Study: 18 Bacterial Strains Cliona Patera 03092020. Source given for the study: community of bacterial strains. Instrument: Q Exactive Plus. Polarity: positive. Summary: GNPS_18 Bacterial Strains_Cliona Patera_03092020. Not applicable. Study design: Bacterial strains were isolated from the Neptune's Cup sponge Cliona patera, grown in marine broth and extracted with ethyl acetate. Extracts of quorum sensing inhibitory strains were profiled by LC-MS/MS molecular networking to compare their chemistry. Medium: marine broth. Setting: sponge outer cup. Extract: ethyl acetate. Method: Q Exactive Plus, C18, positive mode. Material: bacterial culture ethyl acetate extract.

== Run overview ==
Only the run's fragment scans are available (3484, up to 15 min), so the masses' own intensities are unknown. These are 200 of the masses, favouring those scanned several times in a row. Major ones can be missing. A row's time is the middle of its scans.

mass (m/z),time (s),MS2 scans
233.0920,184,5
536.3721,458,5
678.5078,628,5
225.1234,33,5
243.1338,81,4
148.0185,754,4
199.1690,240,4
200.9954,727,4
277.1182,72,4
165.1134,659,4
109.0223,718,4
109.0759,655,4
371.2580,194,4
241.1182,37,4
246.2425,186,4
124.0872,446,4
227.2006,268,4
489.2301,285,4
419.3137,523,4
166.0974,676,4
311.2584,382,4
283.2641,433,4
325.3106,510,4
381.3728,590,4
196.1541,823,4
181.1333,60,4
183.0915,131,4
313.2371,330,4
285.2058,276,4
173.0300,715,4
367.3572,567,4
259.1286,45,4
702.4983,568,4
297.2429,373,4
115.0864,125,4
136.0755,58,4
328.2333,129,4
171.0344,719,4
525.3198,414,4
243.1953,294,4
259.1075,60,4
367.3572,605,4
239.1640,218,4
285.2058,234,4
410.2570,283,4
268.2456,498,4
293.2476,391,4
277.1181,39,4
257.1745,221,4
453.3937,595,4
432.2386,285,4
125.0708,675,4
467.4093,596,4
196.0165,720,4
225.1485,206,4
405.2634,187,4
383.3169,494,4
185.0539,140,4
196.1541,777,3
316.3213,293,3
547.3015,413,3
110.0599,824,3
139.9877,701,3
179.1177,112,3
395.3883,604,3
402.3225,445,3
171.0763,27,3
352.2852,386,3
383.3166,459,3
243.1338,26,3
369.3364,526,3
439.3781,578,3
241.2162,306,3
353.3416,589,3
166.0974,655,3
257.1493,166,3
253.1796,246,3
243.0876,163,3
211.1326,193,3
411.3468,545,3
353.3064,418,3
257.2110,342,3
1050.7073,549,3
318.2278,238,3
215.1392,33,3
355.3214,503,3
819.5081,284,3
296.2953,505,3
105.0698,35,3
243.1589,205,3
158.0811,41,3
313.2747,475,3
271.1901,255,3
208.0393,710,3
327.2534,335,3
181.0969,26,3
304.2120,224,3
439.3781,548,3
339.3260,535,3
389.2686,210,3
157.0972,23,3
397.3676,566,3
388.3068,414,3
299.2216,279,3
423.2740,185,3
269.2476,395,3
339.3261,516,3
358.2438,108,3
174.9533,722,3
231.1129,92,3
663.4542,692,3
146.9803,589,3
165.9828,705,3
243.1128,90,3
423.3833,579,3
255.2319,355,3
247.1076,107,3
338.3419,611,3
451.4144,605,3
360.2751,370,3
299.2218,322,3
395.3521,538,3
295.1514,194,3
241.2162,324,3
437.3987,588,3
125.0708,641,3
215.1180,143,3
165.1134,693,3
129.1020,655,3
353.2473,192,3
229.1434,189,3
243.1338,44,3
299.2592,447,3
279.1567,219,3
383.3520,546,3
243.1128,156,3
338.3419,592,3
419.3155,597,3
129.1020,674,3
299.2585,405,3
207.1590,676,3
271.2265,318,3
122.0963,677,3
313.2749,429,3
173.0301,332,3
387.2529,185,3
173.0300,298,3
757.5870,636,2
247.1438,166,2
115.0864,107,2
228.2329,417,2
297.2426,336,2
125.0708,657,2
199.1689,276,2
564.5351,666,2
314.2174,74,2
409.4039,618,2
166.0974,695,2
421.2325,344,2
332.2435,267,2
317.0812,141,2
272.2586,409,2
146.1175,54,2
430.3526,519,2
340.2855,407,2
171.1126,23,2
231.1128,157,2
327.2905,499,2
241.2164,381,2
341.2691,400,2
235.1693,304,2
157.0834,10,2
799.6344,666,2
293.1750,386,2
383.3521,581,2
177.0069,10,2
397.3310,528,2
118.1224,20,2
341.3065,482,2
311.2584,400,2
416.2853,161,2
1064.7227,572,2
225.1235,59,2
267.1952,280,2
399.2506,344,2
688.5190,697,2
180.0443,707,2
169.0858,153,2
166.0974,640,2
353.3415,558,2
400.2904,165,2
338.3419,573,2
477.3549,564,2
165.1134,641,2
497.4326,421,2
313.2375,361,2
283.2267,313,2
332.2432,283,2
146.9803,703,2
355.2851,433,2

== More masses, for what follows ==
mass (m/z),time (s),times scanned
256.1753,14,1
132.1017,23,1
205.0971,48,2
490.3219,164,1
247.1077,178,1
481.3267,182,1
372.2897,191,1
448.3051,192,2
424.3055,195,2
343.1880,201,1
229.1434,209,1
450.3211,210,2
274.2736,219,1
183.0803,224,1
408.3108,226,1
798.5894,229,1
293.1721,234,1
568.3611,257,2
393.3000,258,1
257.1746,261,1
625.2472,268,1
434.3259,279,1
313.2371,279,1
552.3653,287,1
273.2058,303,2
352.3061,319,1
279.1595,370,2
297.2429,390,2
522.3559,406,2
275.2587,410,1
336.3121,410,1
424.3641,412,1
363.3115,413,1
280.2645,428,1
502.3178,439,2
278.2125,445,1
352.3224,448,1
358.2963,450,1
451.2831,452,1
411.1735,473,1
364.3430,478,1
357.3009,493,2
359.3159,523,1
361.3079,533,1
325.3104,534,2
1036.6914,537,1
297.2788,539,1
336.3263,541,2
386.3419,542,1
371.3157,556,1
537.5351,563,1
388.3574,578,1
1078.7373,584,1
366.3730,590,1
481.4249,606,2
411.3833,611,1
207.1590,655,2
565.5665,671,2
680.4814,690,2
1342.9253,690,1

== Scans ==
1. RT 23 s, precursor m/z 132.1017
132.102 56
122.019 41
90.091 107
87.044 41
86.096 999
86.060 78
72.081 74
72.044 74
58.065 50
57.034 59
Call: [M+H]+ of C6H13NO2; a weak lead is Leucine, CC(C)CC(N)C(=O)O or something close to it. (p = 0.52).
Peak assignments: 57.034: C3H5O+; 58.065: C3H8N+; 72.044: C3H6NO+; 72.081: C4H10N+; 86.060: C4H8NO+; 86.096: C5H12N+; 87.044: C4H7O2+; 90.091: C4H12NO+; 132.102: precursor

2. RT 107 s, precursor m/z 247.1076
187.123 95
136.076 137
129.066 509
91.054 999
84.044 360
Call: Level 2: Antineoplaston A10 | C13H14N2O3 | [M+H]+ | O=C1CCC(NC(=O)Cc2ccccc2)C(=O)N1.
Peak assignments: 84.044: C4H6NO+; 91.054: C7H7+ benzyl/tropylium; 129.066: C5H9N2O2+ (*NC1CCC(=O)NC1=O); 136.076: C8H10NO+ (*NC(=O)Cc1ccccc1)

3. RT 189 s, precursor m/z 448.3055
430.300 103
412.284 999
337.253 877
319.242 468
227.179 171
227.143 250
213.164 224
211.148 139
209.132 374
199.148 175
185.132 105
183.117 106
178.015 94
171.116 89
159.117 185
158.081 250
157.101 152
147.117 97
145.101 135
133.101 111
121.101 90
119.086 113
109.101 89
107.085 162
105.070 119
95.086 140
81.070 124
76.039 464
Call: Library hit: glycocholic acid; C26H43NO6; [M+H-H2O]+; CC(CCC(=O)NCC(=O)O)C1CCC2C3C(O)CC4CC(O)CCC4(C)C3CC(O)C12C.
Peak assignments: 76.039: C2H6NO2+; 81.070: C6H9+; 95.086: C7H11+; 105.070: C8H9+; 107.085: C8H11+; 109.101: C8H13+; 119.086: C9H11+; 133.101: C10H13+; 145.101: C11H13+; 147.117: C11H15+; 157.101: C12H13+; 158.081: C7H12NO3+ (*C(C)CCC(=O)NCC(=O)O); 159.117: C12H15+; 171.116: C13H15+; 183.117: C14H15+; 185.132: C14H17+; 199.148: C15H19+; 209.132: C16H17+; 211.148: C16H19+; 213.164: C16H21+; 227.143: C16H19O+; 227.179: C17H23+; 319.242: C24H31+; 337.253: C24H33O+; 412.284: C26H38NO3+

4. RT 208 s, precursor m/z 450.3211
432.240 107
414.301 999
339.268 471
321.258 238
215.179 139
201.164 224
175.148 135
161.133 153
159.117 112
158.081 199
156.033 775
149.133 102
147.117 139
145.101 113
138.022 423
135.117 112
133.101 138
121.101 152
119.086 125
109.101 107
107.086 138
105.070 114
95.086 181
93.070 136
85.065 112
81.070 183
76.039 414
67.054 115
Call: [M+H]+ of C26H43NO5: Glycoursodeoxycholic acid, CC(CCC(=O)NCC(=O)O)C1CCC2C3C(O)CC4CC(O)CCC4(C)C3CCC12C, or an isomer much like it. (p = 1.00).
Peak assignments: 67.054: C5H7+; 76.039: C2H6NO2+; 81.070: C6H9+; 85.065: C5H9O+; 93.070: C7H9+; 95.086: C7H11+; 105.070: C8H9+; 107.086: C8H11+; 109.101: C8H13+; 119.086: C9H11+; 133.101: C10H13+; 135.117: C10H15+; 145.101: C11H13+; 147.117: C11H15+; 149.133: C11H17+; 158.081: C7H12NO3+; 159.117: C12H15+; 161.133: C12H17+; 175.148: C13H19+; 201.164: C15H21+; 215.179: C16H23+; 321.258: C24H33+; 339.268: C24H35O+; 414.301: C26H40NO3+

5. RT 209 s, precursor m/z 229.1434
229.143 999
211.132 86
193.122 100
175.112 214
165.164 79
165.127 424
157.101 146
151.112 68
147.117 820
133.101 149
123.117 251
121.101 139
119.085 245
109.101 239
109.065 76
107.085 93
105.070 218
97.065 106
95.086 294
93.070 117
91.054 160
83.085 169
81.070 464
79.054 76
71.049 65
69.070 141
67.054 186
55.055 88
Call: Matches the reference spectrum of FA 12:2;O2: C12H20O4, ion [M+H]+.
Peak assignments: 55.055: C4H7+; 67.054: C5H7+; 69.070: C5H9+; 71.049: C4H7O+; 79.054: C6H7+; 81.070: C6H9+; 83.085: C6H11+; 91.054: C7H7+; 93.070: C7H9+; 95.086: C7H11+; 97.065: C6H9O+; 105.070: C8H9+; 107.085: C8H11+; 109.065: C7H9O+; 109.101: C8H13+; 119.085: C9H11+; 123.117: C9H15+; 133.101: C10H13+; 147.117: C11H15+; 157.101: C12H13+; 165.127: C11H17O+; 175.112: C12H15O+; 193.122: C12H17O2+; 229.143: precursor

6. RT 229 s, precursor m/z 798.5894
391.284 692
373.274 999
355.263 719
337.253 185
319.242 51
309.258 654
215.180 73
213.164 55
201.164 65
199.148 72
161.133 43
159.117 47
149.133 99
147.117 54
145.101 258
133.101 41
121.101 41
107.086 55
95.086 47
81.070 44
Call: [2M+NH4]+ of C24H38O4; probably 12-Ketolithocholic acid, CC(CCC(=O)O)C1CCC2C3CCC4CC(O)CCC4(C)C3CC(=O)C12C or a near isomer. (p = 0.78). Class: Steroids and steroid derivatives. Another ion of the same compound would help confirm this.
Peak assignments: 81.070: C6H9+; 95.086: C7H11+; 107.086: C8H11+; 133.101: C10H13+; 145.101: C11H13+; 147.117: C11H15+; 149.133: C11H17+; 159.117: C12H15+; 161.133: C12H17+; 199.148: C15H19+; 201.164: C15H21+; 213.164: C16H21+; 215.180: C16H23+; 309.258: C23H33+; 319.242: C24H31+; 337.253: C24H33O+; 355.263: C24H35O2+; 373.274: C24H37O3+; 391.284: C24H39O4+

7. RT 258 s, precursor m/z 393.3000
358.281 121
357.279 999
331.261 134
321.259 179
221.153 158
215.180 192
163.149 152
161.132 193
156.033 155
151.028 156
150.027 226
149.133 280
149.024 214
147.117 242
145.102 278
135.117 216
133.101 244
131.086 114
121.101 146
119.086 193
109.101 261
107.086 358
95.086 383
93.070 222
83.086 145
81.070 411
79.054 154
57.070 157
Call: [M+H]+ of C24H40O4; a weak lead is Hyodeoxycholic acid, CC(CCC(=O)O)C1CCC2C3CC(O)C4CC(O)CCC4(C)C3CCC12C or something close to it. (p = 0.64). Class: Steroids and steroid derivatives.
Peak assignments: 57.070: C4H9+; 79.054: C6H7+; 81.070: C6H9+; 83.086: C6H11+; 93.070: C7H9+; 95.086: C7H11+; 107.086: C8H11+; 109.101: C8H13+; 119.086: C9H11+; 131.086: C10H11+; 133.101: C10H13+; 135.117: C10H15+; 145.102: C11H13+; 147.117: C11H15+; 149.024: C8H5O3+; 149.133: C11H17+; 161.132: C12H17+; 163.149: C12H19+; 215.180: C16H23+; 221.153: C14H21O2+; 321.259: C24H33+; 357.279: C24H37O2+

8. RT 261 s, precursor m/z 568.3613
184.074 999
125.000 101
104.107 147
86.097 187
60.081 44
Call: A weak lead: PC 19:0;O, C27H54NO9P, [M+H]+. (p = 0.50).
Peak assignments: 60.081: C3H10N+; 86.097: C5H12N+; 104.107: C5H14NO+; 125.000: C2H6O4P+; 184.074: C5H15NO4P+

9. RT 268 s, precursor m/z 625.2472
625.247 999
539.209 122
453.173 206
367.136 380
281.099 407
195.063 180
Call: Tentatively CC1CC(=O)OC(C)CC(=O)OC(C)CC(=O)OC(C)CC(=O)OC(C)CC(=O)OC(C)CC(=O)OC(C)CC(=O)O1 (C28H42O14, [M+Na]+). (p = 0.59).
Ranked candidates for C28H42O14 [M+Na]+: CC1CC(=O)OC(C)CC(=O)OC(C)CC(=O)OC(C)CC(=O)OC(C)CC(=O)OC(C)CC(=O)OC(C)CC(=O)O1 (59%); CCC1OC(=O)C(CC)OC(=O)C(CC)OC(=O)C(CC)OC(=O)C(CC)OC(=O)C(CC)OC(=O)C(CC)OC1=O (6%); not listed (35%)
Peak assignments: 195.063: C8H12NaO4+; 281.099: C12H18NaO6+; 367.136: C16H24NaO8+; 453.173: C20H30NaO10+; 539.209: C24H36NaO12+; 625.247: precursor

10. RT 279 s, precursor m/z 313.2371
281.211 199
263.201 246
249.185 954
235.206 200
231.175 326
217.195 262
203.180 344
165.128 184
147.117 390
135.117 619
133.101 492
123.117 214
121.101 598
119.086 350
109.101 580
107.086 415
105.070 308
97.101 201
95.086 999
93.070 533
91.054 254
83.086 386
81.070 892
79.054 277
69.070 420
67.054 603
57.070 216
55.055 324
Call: [M+H]+ of C18H32O4; a weak lead is dimethyl (E)-hexadec-7-enedioate, COC(=O)CCCCCC=CCCCCCCCC(=O)OC or something close to it. (p = 0.50).
Ranked candidates for C18H32O4 [M+H]+: dimethyl (E)-hexadec-7-enedioate, COC(=O)CCCCCC=CCCCCCCCC(=O)OC (35%); not listed (65%)
Peak assignments: 55.055: C4H7+; 57.070: C4H9+; 67.054: C5H7+; 69.070: C5H9+; 79.054: C6H7+; 81.070: C6H9+; 83.086: C6H11+; 91.054: C7H7+; 93.070: C7H9+; 95.086: C7H11+; 97.101: C7H13+; 105.070: C8H9+; 107.086: C8H11+; 109.101: C8H13+; 119.086: C9H11+; 123.117: C9H15+; 133.101: C10H13+; 135.117: C10H15+; 147.117: C11H15+; 165.128: C11H17O+; 203.180: C15H23+; 217.195: C16H25+; 231.175: C16H23O+; 235.206: C16H27O+; 249.185: C16H25O2+; 263.201: C17H27O2+; 281.211: C17H29O3+

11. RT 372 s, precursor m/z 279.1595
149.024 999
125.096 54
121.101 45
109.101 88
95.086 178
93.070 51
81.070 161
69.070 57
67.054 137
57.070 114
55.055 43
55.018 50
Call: Formula C16H22O4, ion [M+H]+. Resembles Dibutyl phthalate (CCCCOC(=O)c1ccccc1C(=O)OCCCC) but not peak for peak; possibly an isomer.
Peak assignments: 55.055: C4H7+; 57.070: C4H9+; 67.054: C5H7+; 69.070: C5H9+; 81.070: C6H9+; 95.086: C7H11+; 109.101: C8H13+; 149.024: C8H5O3+

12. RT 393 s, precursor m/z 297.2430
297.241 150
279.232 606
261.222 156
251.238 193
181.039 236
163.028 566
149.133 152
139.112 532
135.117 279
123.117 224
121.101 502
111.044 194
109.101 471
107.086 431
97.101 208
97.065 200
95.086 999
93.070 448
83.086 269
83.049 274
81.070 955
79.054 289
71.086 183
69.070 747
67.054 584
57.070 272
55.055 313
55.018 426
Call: Likely the lipid FA 18:2;O (C18H32O3, [M+H]+). (p = 0.85).
Peak assignments: 55.018: C3H3O+; 55.055: C4H7+; 57.070: C4H9+; 67.054: C5H7+; 69.070: C5H9+; 71.086: C5H11+; 79.054: C6H7+; 81.070: C6H9+; 83.049: C5H7O+; 83.086: C6H11+; 93.070: C7H9+; 95.086: C7H11+; 97.065: C6H9O+; 97.101: C7H13+; 107.086: C8H11+; 109.101: C8H13+; 111.044: C6H7O2+; 123.117: C9H15+; 135.117: C10H15+; 139.112: C9H15O+; 149.133: C11H17+; 251.238: C17H31O+; 261.222: C18H29O+; 279.232: C18H31O2+; 297.241: precursor

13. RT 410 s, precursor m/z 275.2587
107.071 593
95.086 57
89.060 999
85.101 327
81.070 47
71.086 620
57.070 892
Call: [M+H]+ of C16H34O3; probably 2-(2-dodecoxyethoxy)ethanol, CCCCCCCCCCCCOCCOCCO or a near isomer. (p = 0.76). Class: Organooxygen compounds.
Peak assignments: 57.070: C4H9+; 71.086: C5H11+; 81.070: C6H9+; 85.101: C6H13+; 95.086: C7H11+; 107.071: C4H11O3+

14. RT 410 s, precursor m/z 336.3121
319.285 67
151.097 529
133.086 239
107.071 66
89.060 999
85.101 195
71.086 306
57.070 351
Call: [M+NH4]+ of C18H38O4; probably Triethylene Glycol Monododecyl Ether, CCCCCCCCCCCCOCCOCCOCCO or a near isomer. (p = 0.79).
Peak assignments: 57.070: C4H9+; 71.086: C5H11+; 85.101: C6H13+; 107.071: C4H11O3+; 151.097: C6H15O4+; 319.285: C18H39O4+

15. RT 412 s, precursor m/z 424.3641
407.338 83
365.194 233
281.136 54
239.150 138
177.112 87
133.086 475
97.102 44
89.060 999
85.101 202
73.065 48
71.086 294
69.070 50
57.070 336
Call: [M+NH4]+ of C22H46O6; a weak lead is Laureth-5, CCCCCCCCCCCCOCCOCCOCCOCCOCCO or something close to it. (p = 0.68).
Peak assignments: 57.070: C4H9+; 69.070: C5H9+; 71.086: C5H11+; 73.065: C4H9O+; 85.101: C6H13+; 97.102: C7H13+; 239.150: C10H23O6+; 407.338: C22H47O6+

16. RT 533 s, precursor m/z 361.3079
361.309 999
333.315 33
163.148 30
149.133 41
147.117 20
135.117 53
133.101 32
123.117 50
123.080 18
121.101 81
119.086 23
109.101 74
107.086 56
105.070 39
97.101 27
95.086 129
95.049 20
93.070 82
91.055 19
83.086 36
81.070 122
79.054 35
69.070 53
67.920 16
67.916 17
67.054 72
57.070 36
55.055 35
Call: A weak lead: FA 24:3;O, C24H42O3, [M+H-H2O]+. (p = 0.57).
Peak assignments: 55.055: C4H7+; 57.070: C4H9+; 67.054: C5H7+; 69.070: C5H9+; 79.054: C6H7+; 81.070: C6H9+; 83.086: C6H11+; 91.055: C7H7+; 93.070: C7H9+; 95.049: C6H7O+; 95.086: C7H11+; 97.101: C7H13+; 105.070: C8H9+; 107.086: C8H11+; 109.101: C8H13+; 119.086: C9H11+; 123.080: C8H11O+; 123.117: C9H15+; 133.101: C10H13+; 135.117: C10H15+; 147.117: C11H15+; 149.133: C11H17+; 163.148: C12H19+; 333.315: C23H41O+; 361.309: precursor

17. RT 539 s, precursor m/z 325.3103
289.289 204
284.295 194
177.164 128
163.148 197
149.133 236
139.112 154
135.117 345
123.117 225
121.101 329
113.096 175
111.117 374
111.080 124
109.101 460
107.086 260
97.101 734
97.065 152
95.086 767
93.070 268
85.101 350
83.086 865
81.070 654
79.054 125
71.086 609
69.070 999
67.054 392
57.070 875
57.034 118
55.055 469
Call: Likely the lipid FA 21:1 (C21H40O2, [M+H]+). (p = 0.81).
Peak assignments: 55.055: C4H7+; 57.034: C3H5O+; 57.070: C4H9+; 67.054: C5H7+; 69.070: C5H9+; 71.086: C5H11+; 79.054: C6H7+; 81.070: C6H9+; 83.086: C6H11+; 85.101: C6H13+; 93.070: C7H9+; 95.086: C7H11+; 97.065: C6H9O+; 97.101: C7H13+; 107.086: C8H11+; 109.101: C8H13+; 111.080: C7H11O+; 111.117: C8H15+; 113.096: C7H13O+; 123.117: C9H15+; 135.117: C10H15+; 139.112: C9H15O+; 149.133: C11H17+; 163.148: C12H19+; 177.164: C13H21+; 289.289: C21H37+

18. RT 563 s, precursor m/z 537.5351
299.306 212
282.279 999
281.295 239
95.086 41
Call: [M+H]+ of C34H68N2O2; probably N-[2-(hexadecanoylamino)ethyl]hexadecanamide, CCCCCCCCCCCCCCCC(=O)NCCNC(=O)CCCCCCCCCCCCCCC or a near isomer. (p = 0.71).
Peak assignments: 95.086: C7H11+; 281.295: C18H37N2+; 282.279: C18H36NO+; 299.306: C18H39N2O+

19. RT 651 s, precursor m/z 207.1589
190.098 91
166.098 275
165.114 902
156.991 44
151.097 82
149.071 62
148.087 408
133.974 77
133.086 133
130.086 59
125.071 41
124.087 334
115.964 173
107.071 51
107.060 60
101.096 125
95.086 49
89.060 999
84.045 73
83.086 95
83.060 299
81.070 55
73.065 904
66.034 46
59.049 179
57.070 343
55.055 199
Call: [M+H]+ of C10H22O4, probably Triethylene glycol monobutyl ether, CCCCOCCOCCOCCO. (p = 0.71). Class: Organooxygen compounds.
Ranked candidates for C10H22O4 [M+H]+: Triethylene glycol monobutyl ether, CCCCOCCOCCOCCO (71%); not listed (29%)
Peak assignments: 55.055: C4H7+; 57.070: C4H9+ (*CCCC); 59.049: C3H7O+; 73.065: C4H9O+ (*OCCCC); 81.070: C6H9+; 83.086: C6H11+; 89.060: C4H9O2+ (*CCOCCO); 95.086: C7H11+; 101.096: C6H13O+ (*CCOCCCC); 107.071: C4H11O3+ (*OCCOCCO); 133.086: C6H13O3+ (*CCOCCOCCO); 151.097: C6H15O4+ (*OCCOCCOCCO)

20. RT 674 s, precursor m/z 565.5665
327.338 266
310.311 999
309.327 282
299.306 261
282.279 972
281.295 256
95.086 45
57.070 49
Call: [M+H]+ of C36H72N2O2; probably N-[2-(hexadecanoylamino)ethyl]octadecanamide, CCCCCCCCCCCCCCCCCC(=O)NCCNC(=O)CCCCCCCCCCCCCCC or a near isomer. (p = 0.73).
Peak assignments: 57.070: C4H9+; 95.086: C7H11+; 281.295: C18H37N2+; 282.279: C18H36NO+; 299.306: C18H39N2O+; 309.327: C20H41N2+; 310.311: C20H40NO+; 327.338: C20H43N2O+

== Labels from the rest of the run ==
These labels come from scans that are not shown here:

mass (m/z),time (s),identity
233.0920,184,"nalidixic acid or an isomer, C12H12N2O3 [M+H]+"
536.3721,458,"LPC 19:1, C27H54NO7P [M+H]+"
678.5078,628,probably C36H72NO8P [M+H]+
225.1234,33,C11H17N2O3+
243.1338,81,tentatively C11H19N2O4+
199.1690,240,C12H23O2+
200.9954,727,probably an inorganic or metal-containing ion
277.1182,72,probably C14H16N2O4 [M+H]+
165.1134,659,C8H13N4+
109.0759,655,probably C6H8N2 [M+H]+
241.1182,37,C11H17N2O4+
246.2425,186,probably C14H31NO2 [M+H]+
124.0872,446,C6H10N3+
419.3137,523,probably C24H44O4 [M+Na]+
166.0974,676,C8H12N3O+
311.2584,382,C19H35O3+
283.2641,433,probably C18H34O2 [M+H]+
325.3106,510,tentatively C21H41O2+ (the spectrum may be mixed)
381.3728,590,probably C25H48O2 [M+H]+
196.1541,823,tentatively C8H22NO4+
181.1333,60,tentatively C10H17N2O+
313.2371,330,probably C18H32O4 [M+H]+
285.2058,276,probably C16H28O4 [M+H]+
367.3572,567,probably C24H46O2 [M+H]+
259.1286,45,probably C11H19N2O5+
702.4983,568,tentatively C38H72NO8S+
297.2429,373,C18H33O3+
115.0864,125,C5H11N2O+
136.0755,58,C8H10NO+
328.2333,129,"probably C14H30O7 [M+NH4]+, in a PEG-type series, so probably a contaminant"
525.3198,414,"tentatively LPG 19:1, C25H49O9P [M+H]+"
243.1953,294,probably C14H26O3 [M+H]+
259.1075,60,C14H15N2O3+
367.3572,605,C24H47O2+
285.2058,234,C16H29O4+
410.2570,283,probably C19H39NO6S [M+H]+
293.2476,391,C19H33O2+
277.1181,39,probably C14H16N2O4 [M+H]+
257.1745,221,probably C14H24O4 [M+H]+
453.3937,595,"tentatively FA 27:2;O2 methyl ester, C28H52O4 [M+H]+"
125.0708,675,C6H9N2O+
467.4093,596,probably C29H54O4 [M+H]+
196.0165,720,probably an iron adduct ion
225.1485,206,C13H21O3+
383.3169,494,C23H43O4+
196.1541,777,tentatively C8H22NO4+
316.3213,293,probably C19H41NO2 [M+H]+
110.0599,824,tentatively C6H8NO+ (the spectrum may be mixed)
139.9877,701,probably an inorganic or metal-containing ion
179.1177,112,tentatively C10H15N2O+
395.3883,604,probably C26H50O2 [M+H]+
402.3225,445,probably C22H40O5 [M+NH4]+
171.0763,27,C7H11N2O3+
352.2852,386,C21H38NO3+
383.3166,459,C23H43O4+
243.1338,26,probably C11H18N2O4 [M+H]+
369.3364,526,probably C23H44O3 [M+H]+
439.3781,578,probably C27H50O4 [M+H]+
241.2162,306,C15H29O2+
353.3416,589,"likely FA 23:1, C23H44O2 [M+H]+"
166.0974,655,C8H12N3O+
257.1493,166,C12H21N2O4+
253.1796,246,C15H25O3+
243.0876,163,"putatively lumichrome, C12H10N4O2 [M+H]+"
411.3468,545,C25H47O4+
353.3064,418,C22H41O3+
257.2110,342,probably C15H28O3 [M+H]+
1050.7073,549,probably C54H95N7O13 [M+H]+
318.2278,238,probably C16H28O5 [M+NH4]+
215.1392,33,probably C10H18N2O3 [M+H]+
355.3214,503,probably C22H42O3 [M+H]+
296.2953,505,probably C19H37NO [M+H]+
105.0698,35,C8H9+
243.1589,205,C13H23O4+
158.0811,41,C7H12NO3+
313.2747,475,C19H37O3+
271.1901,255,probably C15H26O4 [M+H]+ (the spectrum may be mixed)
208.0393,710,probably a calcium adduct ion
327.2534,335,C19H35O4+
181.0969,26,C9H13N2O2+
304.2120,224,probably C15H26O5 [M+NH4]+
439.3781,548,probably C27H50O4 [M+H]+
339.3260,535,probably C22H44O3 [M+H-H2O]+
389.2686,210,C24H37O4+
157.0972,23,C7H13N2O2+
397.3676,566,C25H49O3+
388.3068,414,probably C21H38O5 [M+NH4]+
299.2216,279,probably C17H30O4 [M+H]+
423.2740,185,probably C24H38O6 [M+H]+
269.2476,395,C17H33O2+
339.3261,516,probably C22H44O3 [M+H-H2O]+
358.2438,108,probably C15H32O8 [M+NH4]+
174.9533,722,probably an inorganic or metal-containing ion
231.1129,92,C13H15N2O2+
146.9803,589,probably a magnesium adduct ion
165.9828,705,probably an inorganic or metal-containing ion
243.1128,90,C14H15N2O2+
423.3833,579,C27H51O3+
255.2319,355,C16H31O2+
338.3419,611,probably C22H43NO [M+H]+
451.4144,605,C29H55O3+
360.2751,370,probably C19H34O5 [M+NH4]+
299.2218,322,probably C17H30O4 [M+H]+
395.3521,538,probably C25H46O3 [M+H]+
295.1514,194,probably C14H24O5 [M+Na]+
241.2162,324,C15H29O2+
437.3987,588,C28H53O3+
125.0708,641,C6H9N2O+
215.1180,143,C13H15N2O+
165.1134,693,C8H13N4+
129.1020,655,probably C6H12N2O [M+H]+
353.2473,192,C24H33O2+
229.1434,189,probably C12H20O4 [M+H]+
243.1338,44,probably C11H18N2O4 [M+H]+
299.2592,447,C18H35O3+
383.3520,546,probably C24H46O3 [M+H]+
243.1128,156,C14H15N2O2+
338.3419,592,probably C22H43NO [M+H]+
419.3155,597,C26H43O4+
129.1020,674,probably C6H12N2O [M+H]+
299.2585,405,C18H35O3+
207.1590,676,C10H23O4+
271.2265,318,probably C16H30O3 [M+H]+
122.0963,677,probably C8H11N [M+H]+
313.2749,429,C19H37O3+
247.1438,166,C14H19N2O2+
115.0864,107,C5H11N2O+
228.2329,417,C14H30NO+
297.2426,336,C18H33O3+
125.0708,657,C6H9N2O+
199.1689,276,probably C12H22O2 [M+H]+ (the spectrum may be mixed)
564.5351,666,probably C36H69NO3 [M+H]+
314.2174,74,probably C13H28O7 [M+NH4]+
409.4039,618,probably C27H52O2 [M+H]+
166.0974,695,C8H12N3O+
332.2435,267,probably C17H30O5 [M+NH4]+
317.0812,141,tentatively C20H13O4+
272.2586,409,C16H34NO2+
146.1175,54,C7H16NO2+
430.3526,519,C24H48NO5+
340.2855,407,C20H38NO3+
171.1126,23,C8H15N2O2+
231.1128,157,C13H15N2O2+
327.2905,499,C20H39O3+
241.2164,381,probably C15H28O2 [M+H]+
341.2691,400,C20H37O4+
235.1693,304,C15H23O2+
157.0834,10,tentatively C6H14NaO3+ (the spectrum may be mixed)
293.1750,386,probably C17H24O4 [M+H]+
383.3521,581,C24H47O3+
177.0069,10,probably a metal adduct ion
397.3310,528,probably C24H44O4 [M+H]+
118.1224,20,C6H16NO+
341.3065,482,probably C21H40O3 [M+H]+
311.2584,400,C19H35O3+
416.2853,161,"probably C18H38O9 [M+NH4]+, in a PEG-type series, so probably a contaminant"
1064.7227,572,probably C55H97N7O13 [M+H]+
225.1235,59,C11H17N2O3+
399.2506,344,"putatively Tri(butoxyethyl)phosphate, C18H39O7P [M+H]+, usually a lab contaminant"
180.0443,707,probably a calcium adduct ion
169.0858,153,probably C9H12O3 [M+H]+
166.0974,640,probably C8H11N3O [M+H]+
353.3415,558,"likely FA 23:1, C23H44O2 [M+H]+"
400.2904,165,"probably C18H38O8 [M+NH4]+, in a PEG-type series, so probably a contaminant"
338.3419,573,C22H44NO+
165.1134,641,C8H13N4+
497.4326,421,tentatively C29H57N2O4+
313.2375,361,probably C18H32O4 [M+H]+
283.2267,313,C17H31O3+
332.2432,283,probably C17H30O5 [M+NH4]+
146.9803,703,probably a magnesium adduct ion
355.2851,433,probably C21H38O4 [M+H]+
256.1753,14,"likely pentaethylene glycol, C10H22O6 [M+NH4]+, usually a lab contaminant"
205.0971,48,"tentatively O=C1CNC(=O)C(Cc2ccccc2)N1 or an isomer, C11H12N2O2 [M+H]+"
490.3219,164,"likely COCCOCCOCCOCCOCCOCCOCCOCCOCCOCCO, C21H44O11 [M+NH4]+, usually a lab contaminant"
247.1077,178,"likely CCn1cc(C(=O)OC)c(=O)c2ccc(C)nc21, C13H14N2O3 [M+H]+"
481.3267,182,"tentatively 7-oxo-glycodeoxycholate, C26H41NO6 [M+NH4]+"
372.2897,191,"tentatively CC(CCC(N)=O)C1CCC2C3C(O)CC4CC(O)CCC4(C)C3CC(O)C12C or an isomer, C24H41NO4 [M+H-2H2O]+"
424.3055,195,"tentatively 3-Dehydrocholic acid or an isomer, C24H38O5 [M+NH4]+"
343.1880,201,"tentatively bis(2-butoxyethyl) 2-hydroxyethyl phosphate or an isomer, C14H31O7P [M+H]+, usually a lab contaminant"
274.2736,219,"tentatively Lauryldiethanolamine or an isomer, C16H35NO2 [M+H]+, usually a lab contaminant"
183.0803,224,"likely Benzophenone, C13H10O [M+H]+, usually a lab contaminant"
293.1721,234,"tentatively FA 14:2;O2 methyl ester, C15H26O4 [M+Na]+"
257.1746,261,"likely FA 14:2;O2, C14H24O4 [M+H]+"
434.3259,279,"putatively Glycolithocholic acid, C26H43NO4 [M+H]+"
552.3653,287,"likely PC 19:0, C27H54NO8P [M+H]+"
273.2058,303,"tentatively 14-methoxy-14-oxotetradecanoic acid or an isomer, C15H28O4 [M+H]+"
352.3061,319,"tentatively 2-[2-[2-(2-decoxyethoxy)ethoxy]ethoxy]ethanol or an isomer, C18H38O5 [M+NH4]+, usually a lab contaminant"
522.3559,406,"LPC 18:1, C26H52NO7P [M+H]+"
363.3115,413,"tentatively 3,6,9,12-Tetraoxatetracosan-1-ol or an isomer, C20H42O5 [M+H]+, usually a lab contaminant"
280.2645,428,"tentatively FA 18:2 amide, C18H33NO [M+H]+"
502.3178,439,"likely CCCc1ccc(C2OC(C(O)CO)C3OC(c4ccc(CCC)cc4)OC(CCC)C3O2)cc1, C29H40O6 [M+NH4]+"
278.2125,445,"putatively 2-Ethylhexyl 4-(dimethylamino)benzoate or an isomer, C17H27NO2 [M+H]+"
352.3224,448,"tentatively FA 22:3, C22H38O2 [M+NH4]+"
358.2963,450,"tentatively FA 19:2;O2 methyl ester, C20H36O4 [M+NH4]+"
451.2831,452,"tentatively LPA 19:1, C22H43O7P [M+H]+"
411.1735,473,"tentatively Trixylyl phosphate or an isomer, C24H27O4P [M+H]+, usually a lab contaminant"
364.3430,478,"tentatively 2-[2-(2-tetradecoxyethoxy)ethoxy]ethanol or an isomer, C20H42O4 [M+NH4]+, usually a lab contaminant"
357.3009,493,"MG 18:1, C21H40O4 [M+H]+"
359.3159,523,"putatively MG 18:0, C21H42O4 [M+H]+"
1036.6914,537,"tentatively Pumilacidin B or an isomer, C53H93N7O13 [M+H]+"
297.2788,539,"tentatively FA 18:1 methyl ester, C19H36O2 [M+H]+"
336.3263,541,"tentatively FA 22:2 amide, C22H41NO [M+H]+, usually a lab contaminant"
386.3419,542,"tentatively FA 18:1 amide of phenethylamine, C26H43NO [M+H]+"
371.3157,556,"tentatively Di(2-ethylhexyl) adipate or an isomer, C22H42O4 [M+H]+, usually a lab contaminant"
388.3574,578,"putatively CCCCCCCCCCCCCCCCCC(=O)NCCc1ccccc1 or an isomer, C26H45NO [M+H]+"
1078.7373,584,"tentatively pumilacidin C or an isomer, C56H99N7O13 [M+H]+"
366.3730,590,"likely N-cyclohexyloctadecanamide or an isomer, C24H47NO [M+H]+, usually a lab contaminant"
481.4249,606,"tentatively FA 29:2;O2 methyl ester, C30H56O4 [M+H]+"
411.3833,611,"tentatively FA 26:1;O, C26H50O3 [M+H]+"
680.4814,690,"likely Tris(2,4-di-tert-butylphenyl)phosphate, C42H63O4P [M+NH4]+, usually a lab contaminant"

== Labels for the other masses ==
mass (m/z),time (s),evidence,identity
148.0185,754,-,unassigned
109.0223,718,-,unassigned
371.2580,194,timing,probably [M+H-2H2O]+ of the molecule that gives 424.3055 (tentatively 3-Dehydrocholic acid or an isomer)
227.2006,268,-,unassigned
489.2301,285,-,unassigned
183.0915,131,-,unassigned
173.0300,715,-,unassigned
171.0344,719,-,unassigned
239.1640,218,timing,probably [M+H-H2O]+ of the molecule that gives 257.1745 (C14H24O4)
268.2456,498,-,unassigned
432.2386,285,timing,probably [M+Na]+ of the molecule that gives 410.2570 (C19H39NO6S)
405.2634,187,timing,probably [M+H-H2O]+ of the molecule that gives 423.2740 (C24H38O6)
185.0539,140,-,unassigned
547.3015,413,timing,probably [M+Na]+ of the molecule that gives 525.3198 (tentatively LPG 19:1)
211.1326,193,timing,probably [M+H-H2O]+ of the molecule that gives 229.1434 (C12H20O4)
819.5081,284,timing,probably [2M+H]+ of the molecule that gives 410.2570 (C19H39NO6S)
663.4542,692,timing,"probably [M+H]+ of the molecule that gives 680.4814 (likely Tris(2,4-di-tert-butylphenyl)phosphate), usually a lab contaminant"
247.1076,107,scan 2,"putatively Antineoplaston A10, C13H14N2O3 [M+H]+"
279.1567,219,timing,probably [M+Na]+ of the molecule that gives 257.1745 (C14H24O4)
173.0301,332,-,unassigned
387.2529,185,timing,probably [M+H-2H2O]+ of the molecule that gives 423.2740 (C24H38O6)
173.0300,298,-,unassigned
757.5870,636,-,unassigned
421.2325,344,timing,"probably [M+Na]+ of the molecule that gives 399.2506 (putatively Tri(butoxyethyl)phosphate), usually a lab contaminant"
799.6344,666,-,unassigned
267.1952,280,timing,probably [M+H-H2O]+ of the molecule that gives 285.2058 (C16H28O4)
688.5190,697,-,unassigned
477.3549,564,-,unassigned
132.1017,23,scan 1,"tentatively Leucine or an isomer, C6H13NO2 [M+H]+"
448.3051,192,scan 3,"putatively glycocholic acid, C26H43NO6 [M+H-H2O]+"
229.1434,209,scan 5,"putatively FA 12:2;O2, C12H20O4 [M+H]+"
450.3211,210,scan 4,"Glycoursodeoxycholic acid or an isomer, C26H43NO5 [M+H]+"
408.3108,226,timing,probably [M+NH4]+ of the molecule that gives 798.5894 (likely 12-Ketolithocholic acid or an isomer)
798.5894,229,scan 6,"likely 12-Ketolithocholic acid or an isomer, C24H38O4 [2M+NH4]+"
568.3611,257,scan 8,"tentatively PC 19:0;O, C27H54NO9P [M+H]+"
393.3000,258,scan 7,"tentatively Hyodeoxycholic acid or an isomer, C24H40O4 [M+H]+"
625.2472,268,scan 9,"tentatively CC1CC(=O)OC(C)CC(=O)OC(C)CC(=O)OC(C)CC(=O)OC(C)CC(=O)OC(C)CC(=O)OC(C)CC(=O)O1, C28H42O14 [M+Na]+, usually a lab contaminant"
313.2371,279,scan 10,"tentatively dimethyl (E)-hexadec-7-enedioate or an isomer, C18H32O4 [M+H]+"
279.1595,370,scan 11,"tentatively Dibutyl phthalate or an isomer, C16H22O4 [M+H]+, usually a lab contaminant"
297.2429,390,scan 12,"likely FA 18:2;O, C18H32O3 [M+H]+"
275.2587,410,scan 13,"likely 2-(2-dodecoxyethoxy)ethanol or an isomer, C16H34O3 [M+H]+, usually a lab contaminant"
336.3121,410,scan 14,"likely Triethylene Glycol Monododecyl Ether or an isomer, C18H38O4 [M+NH4]+, usually a lab contaminant"
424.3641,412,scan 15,"tentatively Laureth-5 or an isomer, C22H46O6 [M+NH4]+, usually a lab contaminant"
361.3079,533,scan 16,"tentatively FA 24:3;O, C24H42O3 [M+H-H2O]+"
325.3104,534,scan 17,"likely FA 21:1, C21H40O2 [M+H]+"
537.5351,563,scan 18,"likely N-[2-(hexadecanoylamino)ethyl]hexadecanamide or an isomer, C34H68N2O2 [M+H]+, usually a lab contaminant"
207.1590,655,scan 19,"likely Triethylene glycol monobutyl ether, C10H22O4 [M+H]+, usually a lab contaminant"
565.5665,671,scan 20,"likely N-[2-(hexadecanoylamino)ethyl]octadecanamide or an isomer, C36H72N2O2 [M+H]+, usually a lab contaminant"
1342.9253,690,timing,"probably [2M+NH4]+ of the molecule that gives 680.4814 (likely Tris(2,4-di-tert-butylphenyl)phosphate), usually a lab contaminant"

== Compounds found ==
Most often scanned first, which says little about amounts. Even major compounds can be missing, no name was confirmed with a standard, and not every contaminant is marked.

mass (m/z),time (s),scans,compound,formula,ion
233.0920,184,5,nalidixic acid or an isomer,C12H12N2O3,[M+H]+
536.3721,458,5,LPC 19:1,C27H54NO7P,[M+H]+
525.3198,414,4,tentatively LPG 19:1,C25H49O9P,[M+H]+
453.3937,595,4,tentatively FA 27:2;O2 methyl ester,C28H52O4,[M+H]+
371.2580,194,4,tentatively 3-Dehydrocholic acid or an isomer,C24H38O5,probably [M+H-2H2O]+
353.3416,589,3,likely FA 23:1,C23H44O2,[M+H]+
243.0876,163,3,putatively lumichrome,C12H10N4O2,[M+H]+
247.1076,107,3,putatively Antineoplaston A10,C13H14N2O3,[M+H]+
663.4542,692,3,"likely Tris(2,4-di-tert-butylphenyl)phosphate, usually a lab contaminant",C42H63O4P,probably [M+H]+
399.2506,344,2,"putatively Tri(butoxyethyl)phosphate, usually a lab contaminant",C18H39O7P,[M+H]+
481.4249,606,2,tentatively FA 29:2;O2 methyl ester,C30H56O4,[M+H]+
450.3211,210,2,Glycoursodeoxycholic acid or an isomer,C26H43NO5,[M+H]+
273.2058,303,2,tentatively 14-methoxy-14-oxotetradecanoic acid or an isomer,C15H28O4,[M+H]+
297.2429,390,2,likely FA 18:2;O,C18H32O3,[M+H]+
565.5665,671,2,"likely N-[2-(hexadecanoylamino)ethyl]octadecanamide or an isomer, usually a lab contaminant",C36H72N2O2,[M+H]+
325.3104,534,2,likely FA 21:1,C21H40O2,[M+H]+
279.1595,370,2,"tentatively Dibutyl phthalate or an isomer, usually a lab contaminant",C16H22O4,[M+H]+
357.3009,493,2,MG 18:1,C21H40O4,[M+H]+
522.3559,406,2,LPC 18:1,C26H52NO7P,[M+H]+
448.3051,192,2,putatively glycocholic acid,C26H43NO6,[M+H-H2O]+
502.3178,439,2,likely CCCc1ccc(C2OC(C(O)CO)C3OC(c4ccc(CCC)cc4)OC(CCC)C3O2)cc1,C29H40O6,[M+NH4]+
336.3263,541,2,"tentatively FA 22:2 amide, usually a lab contaminant",C22H41NO,[M+H]+
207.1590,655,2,"likely Triethylene glycol monobutyl ether, usually a lab contaminant",C10H22O4,[M+H]+
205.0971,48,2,tentatively O=C1CNC(=O)C(Cc2ccccc2)N1 or an isomer,C11H12N2O2,[M+H]+
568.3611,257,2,tentatively PC 19:0;O,C27H54NO9P,[M+H]+
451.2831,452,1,tentatively LPA 19:1,C22H43O7P,[M+H]+
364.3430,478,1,"tentatively 2-[2-(2-tetradecoxyethoxy)ethoxy]ethanol or an isomer, usually a lab contaminant",C20H42O4,[M+NH4]+
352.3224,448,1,tentatively FA 22:3,C22H38O2,[M+NH4]+
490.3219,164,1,"likely COCCOCCOCCOCCOCCOCCOCCOCCOCCOCCO, usually a lab contaminant",C21H44O11,[M+NH4]+
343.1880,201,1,"tentatively bis(2-butoxyethyl) 2-hydroxyethyl phosphate or an isomer, usually a lab contaminant",C14H31O7P,[M+H]+
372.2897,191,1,tentatively CC(CCC(N)=O)C1CCC2C3C(O)CC4CC(O)CCC4(C)C3CC(O)C12C or an isomer,C24H41NO4,[M+H-2H2O]+
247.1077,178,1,likely CCn1cc(C(=O)OC)c(=O)c2ccc(C)nc21,C13H14N2O3,[M+H]+
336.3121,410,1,"likely Triethylene Glycol Monododecyl Ether or an isomer, usually a lab contaminant",C18H38O4,[M+NH4]+
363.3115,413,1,"tentatively 3,6,9,12-Tetraoxatetracosan-1-ol or an isomer, usually a lab contaminant",C20H42O5,[M+H]+
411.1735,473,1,"tentatively Trixylyl phosphate or an isomer, usually a lab contaminant",C24H27O4P,[M+H]+
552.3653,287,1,likely PC 19:0,C27H54NO8P,[M+H]+
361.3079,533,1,tentatively FA 24:3;O,C24H42O3,[M+H-H2O]+
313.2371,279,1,tentatively dimethyl (E)-hexadec-7-enedioate or an isomer,C18H32O4,[M+H]+
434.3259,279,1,putatively Glycolithocholic acid,C26H43NO4,[M+H]+
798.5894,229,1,likely 12-Ketolithocholic acid or an isomer,C24H38O4,[2M+NH4]+
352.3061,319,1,"tentatively 2-[2-[2-(2-decoxyethoxy)ethoxy]ethoxy]ethanol or an isomer, usually a lab contaminant",C18H38O5,[M+NH4]+
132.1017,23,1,tentatively Leucine or an isomer,C6H13NO2,[M+H]+
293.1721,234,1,tentatively FA 14:2;O2 methyl ester,C15H26O4,[M+Na]+
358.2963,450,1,tentatively FA 19:2;O2 methyl ester,C20H36O4,[M+NH4]+
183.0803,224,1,"likely Benzophenone, usually a lab contaminant",C13H10O,[M+H]+
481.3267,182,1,tentatively 7-oxo-glycodeoxycholate,C26H41NO6,[M+NH4]+
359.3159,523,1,putatively MG 18:0,C21H42O4,[M+H]+
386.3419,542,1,tentatively FA 18:1 amide of phenethylamine,C26H43NO,[M+H]+
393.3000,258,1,tentatively Hyodeoxycholic acid or an isomer,C24H40O4,[M+H]+
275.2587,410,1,"likely 2-(2-dodecoxyethoxy)ethanol or an isomer, usually a lab contaminant",C16H34O3,[M+H]+
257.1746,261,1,likely FA 14:2;O2,C14H24O4,[M+H]+
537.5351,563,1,"likely N-[2-(hexadecanoylamino)ethyl]hexadecanamide or an isomer, usually a lab contaminant",C34H68N2O2,[M+H]+
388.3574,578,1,putatively CCCCCCCCCCCCCCCCCC(=O)NCCc1ccccc1 or an isomer,C26H45NO,[M+H]+
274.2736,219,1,"tentatively Lauryldiethanolamine or an isomer, usually a lab contaminant",C16H35NO2,[M+H]+
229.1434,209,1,putatively FA 12:2;O2,C12H20O4,[M+H]+
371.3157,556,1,"tentatively Di(2-ethylhexyl) adipate or an isomer, usually a lab contaminant",C22H42O4,[M+H]+
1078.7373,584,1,tentatively pumilacidin C or an isomer,C56H99N7O13,[M+H]+
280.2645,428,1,tentatively FA 18:2 amide,C18H33NO,[M+H]+
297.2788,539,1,tentatively FA 18:1 methyl ester,C19H36O2,[M+H]+
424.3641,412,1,"tentatively Laureth-5 or an isomer, usually a lab contaminant",C22H46O6,[M+NH4]+
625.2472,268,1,"tentatively CC1CC(=O)OC(C)CC(=O)OC(C)CC(=O)OC(C)CC(=O)OC(C)CC(=O)OC(C)CC(=O)OC(C)CC(=O)O1, usually a lab contaminant",C28H42O14,[M+Na]+
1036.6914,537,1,tentatively Pumilacidin B or an isomer,C53H93N7O13,[M+H]+
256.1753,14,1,"likely pentaethylene glycol, usually a lab contaminant",C10H22O6,[M+NH4]+
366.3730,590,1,"likely N-cyclohexyloctadecanamide or an isomer, usually a lab contaminant",C24H47NO,[M+H]+
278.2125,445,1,putatively 2-Ethylhexyl 4-(dimethylamino)benzoate or an isomer,C17H27NO2,[M+H]+
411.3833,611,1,tentatively FA 26:1;O,C26H50O3,[M+H]+